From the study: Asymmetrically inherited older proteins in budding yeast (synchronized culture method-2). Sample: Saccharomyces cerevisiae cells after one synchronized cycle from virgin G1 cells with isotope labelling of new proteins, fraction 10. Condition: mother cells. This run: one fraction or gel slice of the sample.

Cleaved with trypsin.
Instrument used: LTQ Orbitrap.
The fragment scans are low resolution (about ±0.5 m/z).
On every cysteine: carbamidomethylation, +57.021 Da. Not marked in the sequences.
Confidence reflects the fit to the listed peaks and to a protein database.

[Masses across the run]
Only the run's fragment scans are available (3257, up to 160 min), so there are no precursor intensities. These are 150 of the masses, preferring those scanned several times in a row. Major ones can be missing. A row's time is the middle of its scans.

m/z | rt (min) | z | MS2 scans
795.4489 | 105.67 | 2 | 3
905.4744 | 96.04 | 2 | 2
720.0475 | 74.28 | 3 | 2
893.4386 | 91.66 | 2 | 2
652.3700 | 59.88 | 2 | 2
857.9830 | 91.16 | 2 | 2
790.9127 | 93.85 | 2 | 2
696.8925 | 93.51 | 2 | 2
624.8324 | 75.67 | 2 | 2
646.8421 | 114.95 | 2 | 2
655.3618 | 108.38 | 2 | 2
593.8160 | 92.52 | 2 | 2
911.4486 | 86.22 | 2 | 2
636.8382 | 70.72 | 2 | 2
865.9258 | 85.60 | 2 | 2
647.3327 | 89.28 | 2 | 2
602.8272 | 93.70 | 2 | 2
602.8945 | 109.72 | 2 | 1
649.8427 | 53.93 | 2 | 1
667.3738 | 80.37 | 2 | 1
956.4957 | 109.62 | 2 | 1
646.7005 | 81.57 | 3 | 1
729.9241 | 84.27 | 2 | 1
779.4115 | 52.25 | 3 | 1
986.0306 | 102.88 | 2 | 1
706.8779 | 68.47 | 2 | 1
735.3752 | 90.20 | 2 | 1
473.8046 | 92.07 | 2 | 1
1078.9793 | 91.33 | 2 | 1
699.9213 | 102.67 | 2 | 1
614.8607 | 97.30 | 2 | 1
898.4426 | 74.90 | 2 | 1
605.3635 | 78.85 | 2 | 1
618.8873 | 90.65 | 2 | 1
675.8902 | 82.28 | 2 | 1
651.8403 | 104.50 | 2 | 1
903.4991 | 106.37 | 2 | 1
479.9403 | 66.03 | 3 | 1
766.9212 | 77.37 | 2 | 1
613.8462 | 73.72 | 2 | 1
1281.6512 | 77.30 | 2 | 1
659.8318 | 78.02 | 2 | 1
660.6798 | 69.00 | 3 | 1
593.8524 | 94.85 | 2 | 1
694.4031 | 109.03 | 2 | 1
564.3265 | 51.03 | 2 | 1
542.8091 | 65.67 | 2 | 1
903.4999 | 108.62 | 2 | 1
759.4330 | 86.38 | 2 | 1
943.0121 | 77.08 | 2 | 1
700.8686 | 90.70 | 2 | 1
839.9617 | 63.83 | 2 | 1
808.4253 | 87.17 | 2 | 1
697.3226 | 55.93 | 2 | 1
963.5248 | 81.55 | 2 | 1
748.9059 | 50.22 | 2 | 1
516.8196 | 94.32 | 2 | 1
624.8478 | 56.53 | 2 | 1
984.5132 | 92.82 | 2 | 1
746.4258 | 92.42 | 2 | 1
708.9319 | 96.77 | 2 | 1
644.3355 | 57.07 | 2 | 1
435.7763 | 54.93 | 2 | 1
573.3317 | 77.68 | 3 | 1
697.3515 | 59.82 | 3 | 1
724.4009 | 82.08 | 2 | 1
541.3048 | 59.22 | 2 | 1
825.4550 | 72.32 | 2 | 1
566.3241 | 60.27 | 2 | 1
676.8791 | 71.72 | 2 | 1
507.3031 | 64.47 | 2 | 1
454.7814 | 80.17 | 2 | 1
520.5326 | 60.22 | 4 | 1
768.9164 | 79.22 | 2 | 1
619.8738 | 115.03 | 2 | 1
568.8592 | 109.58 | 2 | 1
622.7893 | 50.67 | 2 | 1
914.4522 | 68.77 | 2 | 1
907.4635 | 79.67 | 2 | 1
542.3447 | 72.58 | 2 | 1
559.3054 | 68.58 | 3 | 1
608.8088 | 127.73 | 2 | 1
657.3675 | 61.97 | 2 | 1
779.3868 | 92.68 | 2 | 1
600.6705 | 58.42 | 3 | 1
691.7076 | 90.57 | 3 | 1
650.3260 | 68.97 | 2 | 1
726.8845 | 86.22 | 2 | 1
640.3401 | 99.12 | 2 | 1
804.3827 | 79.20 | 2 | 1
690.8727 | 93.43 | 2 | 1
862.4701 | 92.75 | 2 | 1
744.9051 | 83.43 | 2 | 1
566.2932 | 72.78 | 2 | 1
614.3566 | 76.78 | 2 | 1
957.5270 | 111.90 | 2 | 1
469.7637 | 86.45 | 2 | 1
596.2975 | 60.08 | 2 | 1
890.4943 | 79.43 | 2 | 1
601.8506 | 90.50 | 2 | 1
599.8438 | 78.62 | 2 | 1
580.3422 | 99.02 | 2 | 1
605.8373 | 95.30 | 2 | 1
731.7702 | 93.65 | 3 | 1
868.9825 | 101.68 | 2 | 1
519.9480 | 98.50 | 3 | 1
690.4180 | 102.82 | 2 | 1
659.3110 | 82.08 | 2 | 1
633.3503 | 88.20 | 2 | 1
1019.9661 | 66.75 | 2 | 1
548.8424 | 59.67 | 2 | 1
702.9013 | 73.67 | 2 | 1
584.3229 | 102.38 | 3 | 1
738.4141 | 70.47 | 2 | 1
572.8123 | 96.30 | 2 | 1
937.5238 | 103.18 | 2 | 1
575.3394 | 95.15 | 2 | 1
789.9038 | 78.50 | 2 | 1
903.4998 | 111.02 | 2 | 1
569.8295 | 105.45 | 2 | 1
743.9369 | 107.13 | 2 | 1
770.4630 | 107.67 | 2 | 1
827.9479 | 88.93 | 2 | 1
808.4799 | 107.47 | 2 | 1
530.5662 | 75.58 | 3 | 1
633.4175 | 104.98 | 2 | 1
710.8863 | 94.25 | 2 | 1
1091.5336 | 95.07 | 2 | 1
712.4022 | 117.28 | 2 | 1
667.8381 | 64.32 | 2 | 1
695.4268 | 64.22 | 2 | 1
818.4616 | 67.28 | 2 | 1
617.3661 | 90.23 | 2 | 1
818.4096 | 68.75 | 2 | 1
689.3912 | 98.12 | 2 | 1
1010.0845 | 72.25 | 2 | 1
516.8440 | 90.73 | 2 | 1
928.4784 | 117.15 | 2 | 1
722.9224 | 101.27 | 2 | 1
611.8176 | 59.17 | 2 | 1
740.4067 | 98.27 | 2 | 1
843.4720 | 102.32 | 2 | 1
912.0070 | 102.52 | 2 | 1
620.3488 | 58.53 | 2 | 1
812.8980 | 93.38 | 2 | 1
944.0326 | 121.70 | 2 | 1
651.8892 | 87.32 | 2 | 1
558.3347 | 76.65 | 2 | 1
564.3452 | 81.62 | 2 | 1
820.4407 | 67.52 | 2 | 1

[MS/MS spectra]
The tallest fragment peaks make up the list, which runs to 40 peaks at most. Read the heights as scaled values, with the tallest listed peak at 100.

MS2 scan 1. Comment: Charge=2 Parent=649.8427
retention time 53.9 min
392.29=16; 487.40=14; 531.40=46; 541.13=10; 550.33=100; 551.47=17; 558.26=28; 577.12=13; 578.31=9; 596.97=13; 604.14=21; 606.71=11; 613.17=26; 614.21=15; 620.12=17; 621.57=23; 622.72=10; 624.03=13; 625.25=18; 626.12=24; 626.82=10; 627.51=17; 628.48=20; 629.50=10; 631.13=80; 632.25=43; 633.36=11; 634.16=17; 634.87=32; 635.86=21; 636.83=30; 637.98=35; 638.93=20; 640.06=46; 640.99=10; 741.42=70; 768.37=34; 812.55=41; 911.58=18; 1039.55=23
Best hit: VCQVAPIPGETK (probable)
Labelled peaks:
392.29=16 = n/a; 487.40=14 = n/a; 531.40=46 = y5; 541.13=10 = n/a; 550.33=100 = n/a; 551.47=17 = n/a; 558.26=28 = b5; 577.12=13 = n/a; 578.31=9 = n/a; 596.97=13 = n/a; 604.14=21 = n/a; 606.71=11 = n/a; 613.17=26 = n/a; 614.21=15 = n/a; 620.12=17 = n/a; 621.57=23 = n/a; 622.72=10 = n/a; 624.03=13 = n/a; 625.25=18 = n/a; 626.12=24 = n/a; 626.82=10 = n/a; 627.51=17 = n/a; 628.48=20 = n/a; 629.50=10 = n/a; 631.13=80 = n/a; 632.25=43 = n/a; 633.36=11 = n/a; 634.16=17 = n/a; 634.87=32 = n/a; 635.86=21 = n/a; 636.83=30 = n/a; 637.98=35 = n/a; 638.93=20 = n/a; 640.06=46 = n/a; 640.99=10 = n/a; 741.42=70 = y7; 768.37=34 = b7; 812.55=41 = y8; 911.58=18 = y9; 1039.55=23 = y10

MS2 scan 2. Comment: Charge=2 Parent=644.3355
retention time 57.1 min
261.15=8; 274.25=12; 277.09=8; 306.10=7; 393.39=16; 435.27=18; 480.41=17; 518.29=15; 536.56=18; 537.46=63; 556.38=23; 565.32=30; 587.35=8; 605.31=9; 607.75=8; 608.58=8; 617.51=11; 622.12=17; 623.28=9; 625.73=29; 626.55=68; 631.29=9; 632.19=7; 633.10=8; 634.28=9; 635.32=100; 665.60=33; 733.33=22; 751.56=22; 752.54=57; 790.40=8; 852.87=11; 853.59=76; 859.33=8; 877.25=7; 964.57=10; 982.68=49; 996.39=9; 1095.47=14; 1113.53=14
Best hit: TGFETSQGSLVR[+6.0201] (confident)
Labelled peaks:
261.15=8 = n/a; 274.25=12 = n/a; 277.09=8 = n/a; 306.10=7 = b3; 393.39=16 = y3; 435.27=18 = b4; 480.41=17 = y4; 518.29=15 = b5-18; 536.56=18 = n/a; 537.46=63 = y5; 556.38=23 = y10-18^2; 565.32=30 = y10^2; 587.35=8 = n/a; 605.31=9 = b6-18; 607.75=8 = n/a; 608.58=8 = n/a; 617.51=11 = n/a; 622.12=17 = n/a; 623.28=9 = n/a; 625.73=29 = n/a; 626.55=68 = n/a; 631.29=9 = n/a; 632.19=7 = n/a; 633.10=8 = n/a; 634.28=9 = n/a; 635.32=100 = precursor-18^2; 665.60=33 = y6; 733.33=22 = b7-18; 751.56=22 = b7; 752.54=57 = y7; 790.40=8 = b8-18; 852.87=11 = n/a; 853.59=76 = y8; 859.33=8 = n/a; 877.25=7 = n/a; 964.57=10 = y9-18; 982.68=49 = y9; 996.39=9 = n/a; 1095.47=14 = n/a; 1113.53=14 = n/a

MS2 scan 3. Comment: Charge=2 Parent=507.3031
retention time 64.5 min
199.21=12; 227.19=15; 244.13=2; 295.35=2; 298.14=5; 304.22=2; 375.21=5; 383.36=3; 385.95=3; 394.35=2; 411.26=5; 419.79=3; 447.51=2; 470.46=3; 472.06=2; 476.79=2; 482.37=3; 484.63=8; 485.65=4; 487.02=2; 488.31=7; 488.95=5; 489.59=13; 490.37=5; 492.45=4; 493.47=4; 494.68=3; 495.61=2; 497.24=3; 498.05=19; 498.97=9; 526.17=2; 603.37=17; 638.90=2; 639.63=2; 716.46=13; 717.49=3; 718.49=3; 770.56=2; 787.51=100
Best hit: IIAIDINNK (confident)
Labelled peaks:
199.21=12 = a2; 227.19=15 = b2; 244.13=2 = y2-17; 295.35=2 = n/a; 298.14=5 = b3; 304.22=2 = n/a; 375.21=5 = y3; 383.36=3 = a4; 385.95=3 = n/a; 394.35=2 = n/a; 411.26=5 = b4; 419.79=3 = n/a; 447.51=2 = n/a; 470.46=3 = n/a; 472.06=2 = n/a; 476.79=2 = n/a; 482.37=3 = n/a; 484.63=8 = n/a; 485.65=4 = n/a; 487.02=2 = n/a; 488.31=7 = y4; 488.95=5 = n/a; 489.59=13 = n/a; 490.37=5 = n/a; 492.45=4 = n/a; 493.47=4 = n/a; 494.68=3 = n/a; 495.61=2 = n/a; 497.24=3 = n/a; 498.05=19 = precursor-18^2; 498.97=9 = n/a; 526.17=2 = n/a; 603.37=17 = y5; 638.90=2 = n/a; 639.63=2 = n/a; 716.46=13 = y6; 717.49=3 = y6 iso1; 718.49=3 = n/a; 770.56=2 = n/a; 787.51=100 = y7

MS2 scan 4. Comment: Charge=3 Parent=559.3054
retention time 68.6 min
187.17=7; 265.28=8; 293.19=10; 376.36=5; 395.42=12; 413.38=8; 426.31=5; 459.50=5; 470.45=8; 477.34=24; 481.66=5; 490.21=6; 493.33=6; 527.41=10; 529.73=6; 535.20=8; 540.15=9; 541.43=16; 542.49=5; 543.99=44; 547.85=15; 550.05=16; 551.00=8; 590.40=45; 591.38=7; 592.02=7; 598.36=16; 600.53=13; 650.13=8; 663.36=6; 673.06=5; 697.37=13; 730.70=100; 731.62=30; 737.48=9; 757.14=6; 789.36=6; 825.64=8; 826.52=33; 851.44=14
Best hit: KVAEVAVQNFITNDK (confident)
Labelled peaks:
187.17=7 = n/a; 265.28=8 = n/a; 293.19=10 = n/a; 376.36=5 = y3; 395.42=12 = n/a; 413.38=8 = b8^2; 426.31=5 = y7^2; 459.50=5 = n/a; 470.45=8 = b9^2; 477.34=24 = y4; 481.66=5 = n/a; 490.21=6 = n/a; 493.33=6 = n/a; 527.41=10 = b5; 529.73=6 = n/a; 535.20=8 = n/a; 540.15=9 = y9^2; 541.43=16 = n/a; 542.49=5 = n/a; 543.99=44 = b10^2; 547.85=15 = n/a; 550.05=16 = n/a; 551.00=8 = n/a; 590.40=45 = y5; 591.38=7 = n/a; 592.02=7 = n/a; 598.36=16 = b6; 600.53=13 = b11^2; 650.13=8 = n/a; 663.36=6 = n/a; 673.06=5 = n/a; 697.37=13 = b7; 730.70=100 = n/a; 731.62=30 = n/a; 737.48=9 = y6; 757.14=6 = n/a; 789.36=6 = n/a; 825.64=8 = b8; 826.52=33 = n/a; 851.44=14 = y7

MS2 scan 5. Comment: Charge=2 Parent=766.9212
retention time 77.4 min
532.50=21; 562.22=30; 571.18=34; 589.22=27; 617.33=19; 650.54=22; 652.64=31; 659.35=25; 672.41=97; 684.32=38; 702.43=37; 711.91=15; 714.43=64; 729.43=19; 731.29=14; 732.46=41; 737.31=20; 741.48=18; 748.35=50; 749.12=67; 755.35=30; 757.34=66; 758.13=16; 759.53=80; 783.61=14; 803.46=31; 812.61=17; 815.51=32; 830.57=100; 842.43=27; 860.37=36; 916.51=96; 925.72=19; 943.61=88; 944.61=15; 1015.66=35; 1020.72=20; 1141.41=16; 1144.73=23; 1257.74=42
Best hit: FQLEVTTPTAAAVGK (confident)
Labelled peaks:
532.50=21 = n/a; 562.22=30 = n/a; 571.18=34 = n/a; 589.22=27 = n/a; 617.33=19 = b5 or y7; 650.54=22 = n/a; 652.64=31 = n/a; 659.35=25 = n/a; 672.41=97 = n/a; 684.32=38 = n/a; 702.43=37 = n/a; 711.91=15 = n/a; 714.43=64 = y8; 729.43=19 = n/a; 731.29=14 = n/a; 732.46=41 = n/a; 737.31=20 = n/a; 741.48=18 = n/a; 748.35=50 = n/a; 749.12=67 = n/a; 755.35=30 = n/a; 757.34=66 = n/a; 758.13=16 = n/a; 759.53=80 = n/a; 783.61=14 = n/a; 803.46=31 = n/a; 812.61=17 = n/a; 815.51=32 = y9; 830.57=100 = n/a; 842.43=27 = n/a; 860.37=36 = n/a; 916.51=96 = y10; 925.72=19 = n/a; 943.61=88 = n/a; 944.61=15 = n/a; 1015.66=35 = y11; 1020.72=20 = n/a; 1141.41=16 = n/a; 1144.73=23 = y12; 1257.74=42 = y13

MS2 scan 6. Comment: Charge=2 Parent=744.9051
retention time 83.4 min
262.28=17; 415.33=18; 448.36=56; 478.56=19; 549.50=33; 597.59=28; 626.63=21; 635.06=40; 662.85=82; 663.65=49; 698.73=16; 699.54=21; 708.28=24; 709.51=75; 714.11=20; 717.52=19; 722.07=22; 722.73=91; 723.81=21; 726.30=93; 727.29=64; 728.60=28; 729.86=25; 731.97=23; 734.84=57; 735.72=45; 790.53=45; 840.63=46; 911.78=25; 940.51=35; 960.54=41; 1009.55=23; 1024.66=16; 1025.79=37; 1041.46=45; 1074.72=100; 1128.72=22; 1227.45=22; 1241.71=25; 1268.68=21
Best hit: DSLVNGLQLTSVSR (confident)
Labelled peaks:
262.28=17 = y2; 415.33=18 = b4; 448.36=56 = y4; 478.56=19 = n/a; 549.50=33 = y5; 597.59=28 = n/a; 626.63=21 = n/a; 635.06=40 = n/a; 662.85=82 = n/a; 663.65=49 = n/a; 698.73=16 = n/a; 699.54=21 = b7; 708.28=24 = n/a; 709.51=75 = n/a; 714.11=20 = n/a; 717.52=19 = n/a; 722.07=22 = n/a; 722.73=91 = n/a; 723.81=21 = n/a; 726.30=93 = n/a; 727.29=64 = n/a; 728.60=28 = n/a; 729.86=25 = n/a; 731.97=23 = n/a; 734.84=57 = n/a; 735.72=45 = n/a; 790.53=45 = y7; 840.63=46 = n/a; 911.78=25 = n/a; 940.51=35 = b9; 960.54=41 = y9; 1009.55=23 = n/a; 1024.66=16 = b10-17; 1025.79=37 = n/a; 1041.46=45 = b10; 1074.72=100 = y10; 1128.72=22 = b11; 1227.45=22 = n/a; 1241.71=25 = n/a; 1268.68=21 = y12-18

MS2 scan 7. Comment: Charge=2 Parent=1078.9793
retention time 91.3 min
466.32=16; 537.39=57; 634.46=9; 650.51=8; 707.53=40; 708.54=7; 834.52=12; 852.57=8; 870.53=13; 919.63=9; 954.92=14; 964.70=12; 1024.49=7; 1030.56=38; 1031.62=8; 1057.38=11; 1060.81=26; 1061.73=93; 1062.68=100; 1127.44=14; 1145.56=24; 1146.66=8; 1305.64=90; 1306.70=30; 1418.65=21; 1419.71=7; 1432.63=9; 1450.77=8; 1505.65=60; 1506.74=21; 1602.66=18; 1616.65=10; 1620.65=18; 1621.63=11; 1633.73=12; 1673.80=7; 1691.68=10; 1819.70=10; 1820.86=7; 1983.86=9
Best hit: FTAGFQSICDCYGIAQYR (confident)
Labelled peaks:
466.32=16 = y3; 537.39=57 = y4; 634.46=9 = b6-18; 650.51=8 = y5; 707.53=40 = y6; 708.54=7 = y6 iso1; 834.52=12 = b8-18; 852.57=8 = b8; 870.53=13 = y7; 919.63=9 = y15^2; 954.92=14 = y16^2; 964.70=12 = n/a; 1024.49=7 = n/a; 1030.56=38 = y8; 1031.62=8 = y8 iso1; 1057.38=11 = n/a; 1060.81=26 = n/a; 1061.73=93 = n/a; 1062.68=100 = n/a; 1127.44=14 = b10; 1145.56=24 = y9; 1146.66=8 = y9 iso1; 1305.64=90 = y10; 1306.70=30 = y10 iso1; 1418.65=21 = y11; 1419.71=7 = y11 iso1; 1432.63=9 = b12-18; 1450.77=8 = b12; 1505.65=60 = y12; 1506.74=21 = y12 iso1; 1602.66=18 = b14-18; 1616.65=10 = y13-17; 1620.65=18 = b14; 1621.63=11 = b14 iso1; 1633.73=12 = y13; 1673.80=7 = b15-18; 1691.68=10 = b15; 1819.70=10 = b16; 1820.86=7 = n/a; 1983.86=9 = n/a

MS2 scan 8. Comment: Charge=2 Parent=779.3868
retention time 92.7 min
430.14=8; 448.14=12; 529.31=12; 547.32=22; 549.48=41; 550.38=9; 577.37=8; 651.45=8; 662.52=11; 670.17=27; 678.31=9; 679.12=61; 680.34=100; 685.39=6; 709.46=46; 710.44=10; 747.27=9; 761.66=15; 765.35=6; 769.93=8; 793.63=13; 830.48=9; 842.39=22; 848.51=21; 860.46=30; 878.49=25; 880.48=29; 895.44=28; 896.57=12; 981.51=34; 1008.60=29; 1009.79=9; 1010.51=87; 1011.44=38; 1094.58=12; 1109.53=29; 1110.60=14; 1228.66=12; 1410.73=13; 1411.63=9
Best hit: STQFLTSLPEFCK (confident)
Labelled peaks:
430.14=8 = n/a; 448.14=12 = n/a; 529.31=12 = n/a; 547.32=22 = n/a; 549.48=41 = n/a; 550.38=9 = n/a; 577.37=8 = b5; 651.45=8 = n/a; 662.52=11 = n/a; 670.17=27 = n/a; 678.31=9 = b6; 679.12=61 = n/a; 680.34=100 = y5; 685.39=6 = y11^2; 709.46=46 = n/a; 710.44=10 = n/a; 747.27=9 = n/a; 761.66=15 = n/a; 765.35=6 = b7; 769.93=8 = n/a; 793.63=13 = n/a; 830.48=9 = n/a; 842.39=22 = n/a; 848.51=21 = n/a; 860.46=30 = b8-18; 878.49=25 = b8; 880.48=29 = y7; 895.44=28 = n/a; 896.57=12 = n/a; 981.51=34 = y8; 1008.60=29 = n/a; 1009.79=9 = n/a; 1010.51=87 = n/a; 1011.44=38 = n/a; 1094.58=12 = y9; 1109.53=29 = n/a; 1110.60=14 = n/a; 1228.66=12 = n/a; 1410.73=13 = n/a; 1411.63=9 = n/a

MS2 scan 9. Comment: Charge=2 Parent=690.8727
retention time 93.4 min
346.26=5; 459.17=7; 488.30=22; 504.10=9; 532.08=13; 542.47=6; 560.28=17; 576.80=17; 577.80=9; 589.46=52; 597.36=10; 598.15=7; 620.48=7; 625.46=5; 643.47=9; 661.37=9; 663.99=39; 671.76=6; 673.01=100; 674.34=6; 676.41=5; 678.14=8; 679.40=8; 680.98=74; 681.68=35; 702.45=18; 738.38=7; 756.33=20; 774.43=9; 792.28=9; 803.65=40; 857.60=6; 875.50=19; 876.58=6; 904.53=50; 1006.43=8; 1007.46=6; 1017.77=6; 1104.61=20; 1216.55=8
Best hit: EFSLTTLTNNIK (confident)
Labelled peaks:
346.26=5 = b3-18; 459.17=7 = b4-18; 488.30=22 = y4; 504.10=9 = n/a; 532.08=13 = n/a; 542.47=6 = n/a; 560.28=17 = b5-18; 576.80=17 = n/a; 577.80=9 = n/a; 589.46=52 = y5; 597.36=10 = n/a; 598.15=7 = n/a; 620.48=7 = n/a; 625.46=5 = n/a; 643.47=9 = n/a; 661.37=9 = b6-18; 663.99=39 = n/a; 671.76=6 = n/a; 673.01=100 = n/a; 674.34=6 = n/a; 676.41=5 = n/a; 678.14=8 = n/a; 679.40=8 = b6; 680.98=74 = n/a; 681.68=35 = precursor-18^2; 702.45=18 = y6; 738.38=7 = n/a; 756.33=20 = n/a; 774.43=9 = b7-18; 792.28=9 = b7; 803.65=40 = y7; 857.60=6 = n/a; 875.50=19 = b8-18; 876.58=6 = b8-18 iso1; 904.53=50 = y8; 1006.43=8 = n/a; 1007.46=6 = n/a; 1017.77=6 = y9; 1104.61=20 = y10; 1216.55=8 = b11-18

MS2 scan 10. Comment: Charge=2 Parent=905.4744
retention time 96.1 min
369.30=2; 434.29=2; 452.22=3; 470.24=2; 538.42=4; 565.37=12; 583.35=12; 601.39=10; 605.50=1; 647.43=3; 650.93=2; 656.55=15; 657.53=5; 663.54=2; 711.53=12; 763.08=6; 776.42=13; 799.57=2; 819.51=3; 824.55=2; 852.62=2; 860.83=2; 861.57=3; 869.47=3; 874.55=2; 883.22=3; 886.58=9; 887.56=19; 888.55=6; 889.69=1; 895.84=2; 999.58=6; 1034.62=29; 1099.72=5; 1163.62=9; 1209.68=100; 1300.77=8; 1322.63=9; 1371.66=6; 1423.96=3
Best hit: TAITTLPISNMEYLSR (probable)
Labelled peaks:
369.30=2 = b4-18; 434.29=2 = n/a; 452.22=3 = n/a; 470.24=2 = n/a; 538.42=4 = y4; 565.37=12 = n/a; 583.35=12 = b6-18; 601.39=10 = b6; 605.50=1 = n/a; 647.43=3 = n/a; 650.93=2 = n/a; 656.55=15 = n/a; 657.53=5 = n/a; 663.54=2 = n/a; 711.53=12 = n/a; 763.08=6 = y13^2; 776.42=13 = n/a; 799.57=2 = n/a; 819.51=3 = y14^2; 824.55=2 = n/a; 852.62=2 = n/a; 860.83=2 = n/a; 861.57=3 = n/a; 869.47=3 = n/a; 874.55=2 = n/a; 883.22=3 = n/a; 886.58=9 = n/a; 887.56=19 = n/a; 888.55=6 = n/a; 889.69=1 = n/a; 895.84=2 = n/a; 999.58=6 = y8; 1034.62=29 = n/a; 1099.72=5 = n/a; 1163.62=9 = n/a; 1209.68=100 = y10; 1300.77=8 = n/a; 1322.63=9 = y11; 1371.66=6 = n/a; 1423.96=3 = y12

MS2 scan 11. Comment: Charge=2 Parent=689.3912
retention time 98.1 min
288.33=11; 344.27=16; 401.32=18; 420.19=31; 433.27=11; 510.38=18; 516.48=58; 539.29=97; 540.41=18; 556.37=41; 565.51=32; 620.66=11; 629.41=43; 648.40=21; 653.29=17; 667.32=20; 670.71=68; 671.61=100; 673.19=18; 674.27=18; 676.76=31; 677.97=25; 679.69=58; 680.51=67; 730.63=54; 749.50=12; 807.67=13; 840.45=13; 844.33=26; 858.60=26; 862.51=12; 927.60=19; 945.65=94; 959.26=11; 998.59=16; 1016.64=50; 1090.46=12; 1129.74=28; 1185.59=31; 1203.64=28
Best hit: FTLASQTIDLLR (confident)
Labelled peaks:
288.33=11 = y2; 344.27=16 = b3-18; 401.32=18 = y3; 420.19=31 = n/a; 433.27=11 = b4; 510.38=18 = n/a; 516.48=58 = y4; 539.29=97 = n/a; 540.41=18 = n/a; 556.37=41 = n/a; 565.51=32 = y10^2; 620.66=11 = n/a; 629.41=43 = y5; 648.40=21 = b6; 653.29=17 = n/a; 667.32=20 = n/a; 670.71=68 = n/a; 671.61=100 = n/a; 673.19=18 = n/a; 674.27=18 = n/a; 676.76=31 = n/a; 677.97=25 = n/a; 679.69=58 = n/a; 680.51=67 = precursor-18^2; 730.63=54 = y6; 749.50=12 = b7; 807.67=13 = n/a; 840.45=13 = n/a; 844.33=26 = n/a; 858.60=26 = y7; 862.51=12 = b8; 927.60=19 = y8-18; 945.65=94 = y8; 959.26=11 = n/a; 998.59=16 = y9-18; 1016.64=50 = y9; 1090.46=12 = n/a; 1129.74=28 = y10; 1185.59=31 = n/a; 1203.64=28 = b11

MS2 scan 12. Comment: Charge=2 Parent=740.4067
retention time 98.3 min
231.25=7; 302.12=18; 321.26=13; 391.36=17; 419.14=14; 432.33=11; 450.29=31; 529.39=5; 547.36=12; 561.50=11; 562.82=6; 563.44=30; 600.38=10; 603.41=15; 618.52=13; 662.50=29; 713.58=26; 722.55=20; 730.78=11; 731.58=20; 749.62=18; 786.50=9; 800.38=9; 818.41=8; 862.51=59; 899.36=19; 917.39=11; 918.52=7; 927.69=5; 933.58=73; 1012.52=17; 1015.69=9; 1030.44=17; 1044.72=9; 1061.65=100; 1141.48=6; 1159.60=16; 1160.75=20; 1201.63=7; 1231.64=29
Best hit: FTAVQALSVIESSK (confident)
Labelled peaks:
231.25=7 = b2-18; 302.12=18 = b3-18; 321.26=13 = y3; 391.36=17 = a4; 419.14=14 = b4; 432.33=11 = n/a; 450.29=31 = y4; 529.39=5 = b5-18; 547.36=12 = b5; 561.50=11 = n/a; 562.82=6 = n/a; 563.44=30 = y5; 600.38=10 = b6-18; 603.41=15 = n/a; 618.52=13 = b6; 662.50=29 = y6; 713.58=26 = b7-18; 722.55=20 = n/a; 730.78=11 = n/a; 731.58=20 = n/a; 749.62=18 = y7; 786.50=9 = n/a; 800.38=9 = b8-18; 818.41=8 = b8; 862.51=59 = y8; 899.36=19 = n/a; 917.39=11 = b9; 918.52=7 = b9 iso1; 927.69=5 = n/a; 933.58=73 = y9; 1012.52=17 = b10-18; 1015.69=9 = n/a; 1030.44=17 = b10; 1044.72=9 = y10-17; 1061.65=100 = y10; 1141.48=6 = b11-18; 1159.60=16 = b11; 1160.75=20 = y11; 1201.63=7 = n/a; 1231.64=29 = y12

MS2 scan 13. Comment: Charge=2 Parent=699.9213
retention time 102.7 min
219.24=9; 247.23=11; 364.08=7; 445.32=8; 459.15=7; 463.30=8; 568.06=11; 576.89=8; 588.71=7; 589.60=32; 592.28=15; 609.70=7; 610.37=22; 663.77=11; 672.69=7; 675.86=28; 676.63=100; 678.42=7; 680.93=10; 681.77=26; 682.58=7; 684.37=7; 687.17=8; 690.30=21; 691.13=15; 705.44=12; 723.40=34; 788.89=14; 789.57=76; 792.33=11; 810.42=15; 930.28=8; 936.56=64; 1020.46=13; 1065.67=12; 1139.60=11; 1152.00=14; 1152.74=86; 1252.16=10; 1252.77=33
Best hit: FVSEFISPILIK[+6.0201] (confident)
Labelled peaks:
219.24=9 = a2; 247.23=11 = b2; 364.08=7 = n/a; 445.32=8 = b4-18; 459.15=7 = n/a; 463.30=8 = b4; 568.06=11 = y10-18^2; 576.89=8 = y10^2; 588.71=7 = n/a; 589.60=32 = y5; 592.28=15 = b5-18; 609.70=7 = n/a; 610.37=22 = b5; 663.77=11 = n/a; 672.69=7 = n/a; 675.86=28 = n/a; 676.63=100 = y6; 678.42=7 = n/a; 680.93=10 = n/a; 681.77=26 = n/a; 682.58=7 = n/a; 684.37=7 = n/a; 687.17=8 = n/a; 690.30=21 = n/a; 691.13=15 = n/a; 705.44=12 = b6-18; 723.40=34 = b6; 788.89=14 = n/a; 789.57=76 = y7; 792.33=11 = b7-18; 810.42=15 = b7; 930.28=8 = n/a; 936.56=64 = y8; 1020.46=13 = b9; 1065.67=12 = y9; 1139.60=11 = n/a; 1152.00=14 = n/a; 1152.74=86 = y10; 1252.16=10 = n/a; 1252.77=33 = n/a

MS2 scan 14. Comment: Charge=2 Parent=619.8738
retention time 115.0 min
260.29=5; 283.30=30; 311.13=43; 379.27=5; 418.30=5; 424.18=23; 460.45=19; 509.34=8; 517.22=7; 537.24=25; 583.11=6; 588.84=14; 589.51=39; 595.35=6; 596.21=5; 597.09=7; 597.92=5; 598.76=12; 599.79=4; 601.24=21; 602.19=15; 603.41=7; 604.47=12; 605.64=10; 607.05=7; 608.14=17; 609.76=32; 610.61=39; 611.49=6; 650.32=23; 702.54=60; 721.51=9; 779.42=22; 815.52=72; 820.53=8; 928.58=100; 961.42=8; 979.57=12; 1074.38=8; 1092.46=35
Best hit: YFILLESLIK (confident)
Labelled peaks:
260.29=5 = y2; 283.30=30 = n/a; 311.13=43 = b2; 379.27=5 = n/a; 418.30=5 = n/a; 424.18=23 = b3; 460.45=19 = y4; 509.34=8 = a4; 517.22=7 = n/a; 537.24=25 = b4; 583.11=6 = n/a; 588.84=14 = n/a; 589.51=39 = y5; 595.35=6 = n/a; 596.21=5 = n/a; 597.09=7 = n/a; 597.92=5 = n/a; 598.76=12 = n/a; 599.79=4 = n/a; 601.24=21 = n/a; 602.19=15 = n/a; 603.41=7 = n/a; 604.47=12 = n/a; 605.64=10 = n/a; 607.05=7 = n/a; 608.14=17 = n/a; 609.76=32 = n/a; 610.61=39 = precursor-18^2; 611.49=6 = n/a; 650.32=23 = b5; 702.54=60 = y6; 721.51=9 = n/a; 779.42=22 = b6; 815.52=72 = y7; 820.53=8 = n/a; 928.58=100 = y8; 961.42=8 = b8-18; 979.57=12 = b8; 1074.38=8 = n/a; 1092.46=35 = n/a

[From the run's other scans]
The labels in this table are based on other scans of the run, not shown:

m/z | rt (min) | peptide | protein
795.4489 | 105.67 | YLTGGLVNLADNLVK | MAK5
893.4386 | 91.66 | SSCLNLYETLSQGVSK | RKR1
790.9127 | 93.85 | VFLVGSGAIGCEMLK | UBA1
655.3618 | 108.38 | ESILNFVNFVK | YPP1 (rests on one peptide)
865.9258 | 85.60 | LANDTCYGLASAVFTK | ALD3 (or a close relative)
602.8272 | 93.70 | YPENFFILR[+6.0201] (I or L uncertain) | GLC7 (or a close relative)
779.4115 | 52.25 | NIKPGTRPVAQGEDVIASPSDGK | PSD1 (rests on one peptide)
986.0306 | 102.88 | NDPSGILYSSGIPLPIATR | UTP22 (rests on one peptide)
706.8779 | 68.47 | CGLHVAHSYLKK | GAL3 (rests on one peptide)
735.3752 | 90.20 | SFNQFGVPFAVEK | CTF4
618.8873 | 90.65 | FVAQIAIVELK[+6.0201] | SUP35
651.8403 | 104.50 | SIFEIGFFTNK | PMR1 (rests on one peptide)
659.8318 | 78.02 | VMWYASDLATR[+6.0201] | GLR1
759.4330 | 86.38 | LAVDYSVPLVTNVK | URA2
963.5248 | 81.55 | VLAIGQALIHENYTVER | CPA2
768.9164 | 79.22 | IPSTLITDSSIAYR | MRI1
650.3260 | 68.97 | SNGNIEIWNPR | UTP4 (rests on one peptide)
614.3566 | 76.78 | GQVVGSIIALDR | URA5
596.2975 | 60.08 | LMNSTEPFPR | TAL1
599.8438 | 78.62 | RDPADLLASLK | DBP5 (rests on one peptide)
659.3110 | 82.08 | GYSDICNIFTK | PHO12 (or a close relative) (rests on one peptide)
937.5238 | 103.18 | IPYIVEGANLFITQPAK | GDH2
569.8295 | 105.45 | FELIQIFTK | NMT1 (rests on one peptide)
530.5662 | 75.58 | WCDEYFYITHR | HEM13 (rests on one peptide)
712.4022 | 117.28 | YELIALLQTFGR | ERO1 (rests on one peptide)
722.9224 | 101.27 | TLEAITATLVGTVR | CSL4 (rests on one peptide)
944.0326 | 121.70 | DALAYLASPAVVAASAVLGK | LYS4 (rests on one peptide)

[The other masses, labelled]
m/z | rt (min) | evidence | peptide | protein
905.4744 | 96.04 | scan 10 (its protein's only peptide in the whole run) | TAITTLPISNMEYLSR | LOA1 (rests on one peptide)
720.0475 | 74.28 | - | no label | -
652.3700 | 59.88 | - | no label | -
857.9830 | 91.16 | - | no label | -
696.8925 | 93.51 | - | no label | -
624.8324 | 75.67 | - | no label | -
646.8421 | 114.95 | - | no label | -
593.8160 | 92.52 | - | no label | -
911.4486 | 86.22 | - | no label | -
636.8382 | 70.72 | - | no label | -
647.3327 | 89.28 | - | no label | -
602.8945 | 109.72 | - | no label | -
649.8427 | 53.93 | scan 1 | VCQVAPIPGETK | NOG2
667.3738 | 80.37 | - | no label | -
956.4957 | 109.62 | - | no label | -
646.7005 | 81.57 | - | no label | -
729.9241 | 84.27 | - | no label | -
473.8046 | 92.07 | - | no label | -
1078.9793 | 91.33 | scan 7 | FTAGFQSICDCYGIAQYR | VPH1
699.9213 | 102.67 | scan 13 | FVSEFISPILIK[+6.0201] | RKR1
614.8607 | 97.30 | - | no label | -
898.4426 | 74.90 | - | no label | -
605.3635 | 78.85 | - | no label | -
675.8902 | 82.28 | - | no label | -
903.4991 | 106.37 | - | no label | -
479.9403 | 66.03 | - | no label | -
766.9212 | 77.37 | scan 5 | FQLEVTTPTAAAVGK | ODC2
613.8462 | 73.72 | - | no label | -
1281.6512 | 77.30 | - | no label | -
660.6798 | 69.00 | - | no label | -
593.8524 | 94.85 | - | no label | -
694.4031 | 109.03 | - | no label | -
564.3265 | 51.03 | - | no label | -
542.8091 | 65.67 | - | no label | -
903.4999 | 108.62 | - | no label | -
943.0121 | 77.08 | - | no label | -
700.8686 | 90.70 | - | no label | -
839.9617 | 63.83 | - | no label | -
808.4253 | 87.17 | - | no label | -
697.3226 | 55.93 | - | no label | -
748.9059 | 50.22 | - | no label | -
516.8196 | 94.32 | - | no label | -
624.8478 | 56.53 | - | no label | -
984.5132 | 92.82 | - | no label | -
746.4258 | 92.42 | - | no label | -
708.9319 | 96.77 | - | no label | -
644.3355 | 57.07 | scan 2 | TGFETSQGSLVR[+6.0201] | SPF1
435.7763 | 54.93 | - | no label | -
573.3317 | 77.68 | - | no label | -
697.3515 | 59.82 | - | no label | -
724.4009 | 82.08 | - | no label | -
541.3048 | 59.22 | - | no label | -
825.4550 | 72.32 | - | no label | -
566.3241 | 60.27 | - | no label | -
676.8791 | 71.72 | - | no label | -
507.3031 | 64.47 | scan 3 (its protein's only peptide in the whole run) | IIAIDINNK | SFA1 (rests on one peptide)
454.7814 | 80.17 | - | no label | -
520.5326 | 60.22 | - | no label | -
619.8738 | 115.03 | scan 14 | YFILLESLIK | ILS1
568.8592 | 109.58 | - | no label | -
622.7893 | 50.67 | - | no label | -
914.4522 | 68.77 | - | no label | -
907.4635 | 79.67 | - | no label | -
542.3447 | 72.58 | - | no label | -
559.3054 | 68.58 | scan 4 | KVAEVAVQNFITNDK | SUP45
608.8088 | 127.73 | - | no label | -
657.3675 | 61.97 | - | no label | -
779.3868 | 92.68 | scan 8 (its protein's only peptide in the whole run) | STQFLTSLPEFCK | ATG27 (rests on one peptide)
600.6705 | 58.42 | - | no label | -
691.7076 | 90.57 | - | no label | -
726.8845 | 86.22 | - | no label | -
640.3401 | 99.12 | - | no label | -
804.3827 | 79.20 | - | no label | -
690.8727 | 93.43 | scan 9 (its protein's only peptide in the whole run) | EFSLTTLTNNIK | CIC1 (rests on one peptide)
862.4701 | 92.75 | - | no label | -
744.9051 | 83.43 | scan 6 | DSLVNGLQLTSVSR | AGX1
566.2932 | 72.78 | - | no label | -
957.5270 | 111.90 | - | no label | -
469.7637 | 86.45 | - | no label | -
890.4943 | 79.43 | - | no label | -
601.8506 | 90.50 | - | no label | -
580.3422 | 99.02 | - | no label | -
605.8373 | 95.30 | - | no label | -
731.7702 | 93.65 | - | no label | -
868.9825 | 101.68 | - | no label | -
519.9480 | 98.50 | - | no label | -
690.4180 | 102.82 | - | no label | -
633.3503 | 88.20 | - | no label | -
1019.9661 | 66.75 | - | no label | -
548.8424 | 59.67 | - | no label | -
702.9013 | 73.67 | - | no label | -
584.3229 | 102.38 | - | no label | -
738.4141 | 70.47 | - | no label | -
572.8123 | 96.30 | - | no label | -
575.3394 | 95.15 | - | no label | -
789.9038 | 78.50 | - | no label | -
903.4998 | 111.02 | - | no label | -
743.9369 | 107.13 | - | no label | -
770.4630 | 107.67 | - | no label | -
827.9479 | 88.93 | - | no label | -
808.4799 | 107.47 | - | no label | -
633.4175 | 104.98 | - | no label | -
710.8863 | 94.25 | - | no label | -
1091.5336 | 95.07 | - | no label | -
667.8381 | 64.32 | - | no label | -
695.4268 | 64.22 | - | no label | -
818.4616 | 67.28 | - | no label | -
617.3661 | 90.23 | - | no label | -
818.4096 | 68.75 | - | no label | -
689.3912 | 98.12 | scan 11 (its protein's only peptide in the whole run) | FTLASQTIDLLR | PXP2 (rests on one peptide)
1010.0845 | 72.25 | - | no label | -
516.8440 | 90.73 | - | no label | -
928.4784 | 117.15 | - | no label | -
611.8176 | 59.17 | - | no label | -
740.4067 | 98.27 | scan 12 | FTAVQALSVIESSK | KRE33
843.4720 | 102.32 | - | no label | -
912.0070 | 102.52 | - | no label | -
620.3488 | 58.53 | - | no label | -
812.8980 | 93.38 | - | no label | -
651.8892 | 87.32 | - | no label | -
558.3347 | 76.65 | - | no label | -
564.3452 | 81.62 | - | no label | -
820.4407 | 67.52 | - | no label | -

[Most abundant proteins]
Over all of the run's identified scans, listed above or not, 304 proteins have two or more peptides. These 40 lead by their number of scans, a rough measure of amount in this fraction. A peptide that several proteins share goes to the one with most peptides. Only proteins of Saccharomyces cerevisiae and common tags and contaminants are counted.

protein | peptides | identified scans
Elongation factor 2 (EFT1, P32324) | 9 | 21
Large ribosomal subunit protein uL22A (RPL17A, P05740) | 3 | 20
Phosphoglycerate kinase (PGK1, P00560) | 3 | 18
Ribosome-associated molecular chaperone SSB2 (SSB2, P40150) | 7 | 17
Large ribosomal subunit protein uL4A (RPL4A, P10664) (or a close relative) | 2 | 17
Elongation factor 3A (YEF3, P16521) | 4 | 16
Pyruvate kinase 1 (CDC19, P00549) | 7 | 14
Importin subunit beta-4 (KAP123, P40069) | 11 | 13
Heat shock protein SSA2 (SSA2, P10592) | 6 | 13
Acetyl-CoA carboxylase (ACC1, Q00955) | 12 | 12
Fatty acid synthase subunit alpha (FAS2, P19097) | 9 | 12
Fructose-bisphosphate aldolase (FBA1, P14540) | 4 | 11
Multifunctional protein URA2 (URA2, P07259) | 10 | 10
ATP synthase subunit beta, mitochondrial (ATP2, P00830) | 7 | 10
Pyruvate decarboxylase isozyme 1 (PDC1, P06169) | 3 | 10
Hexokinase-2 (HXK2, P04807) | 4 | 8
Large ribosomal subunit protein uL29A (RPL35A, P0CX84) | 3 | 8
Coatomer subunit alpha (COP1, P53622) | 7 | 7
3-isopropylmalate dehydratase (LEU1, P07264) | 6 | 7
Cell wall mannoprotein HSP150 (HSP150, P32478) | 6 | 7
ATP-dependent 6-phosphofructokinase subunit alpha (PFK1, P16861) | 6 | 7
Cystathionine beta-synthase (CYS4, P32582) | 5 | 7
Elongation factor 1-alpha (TEF1, P02994) | 5 | 7
Lysine--tRNA ligase, cytoplasmic (KRS1, P15180) | 5 | 7
Protein GVP36 (GVP36, P40531) | 5 | 7
Glucose-6-phosphate isomerase (PGI1, P12709) | 5 | 7
ATP-dependent 6-phosphofructokinase subunit beta (PFK2, P16862) | 6 | 6
Heat shock protein 104 (HSP104, P31539) | 6 | 6
C-1-tetrahydrofolate synthase, cytoplasmic (ADE3, P07245) | 6 | 6
V-type proton ATPase catalytic subunit A (VMA1, P17255) | 6 | 6
Fatty acid synthase subunit beta (FAS1, P07149) | 6 | 6
DNA-directed RNA polymerase I subunit RPA190 (RPA190, P10964) | 5 | 6
S-adenosylmethionine synthase 2 (SAM2, P19358) | 5 | 6
ATP-dependent molecular chaperone HSC82 (HSC82, P15108) (or a close relative) | 5 | 6
Ketol-acid reductoisomerase, mitochondrial (ILV5, P06168) | 5 | 6
Import motor subunit, mitochondrial (SSC1, P0CS90) | 5 | 6
Protein SCP160 (SCP160, P06105) | 5 | 6
Plasma membrane ATPase 1 (PMA1, P05030) | 4 | 6
Flavohemoprotein (YHB1, P39676) | 4 | 6
Heat shock protein homolog SSE1 (SSE1, P32589) | 4 | 6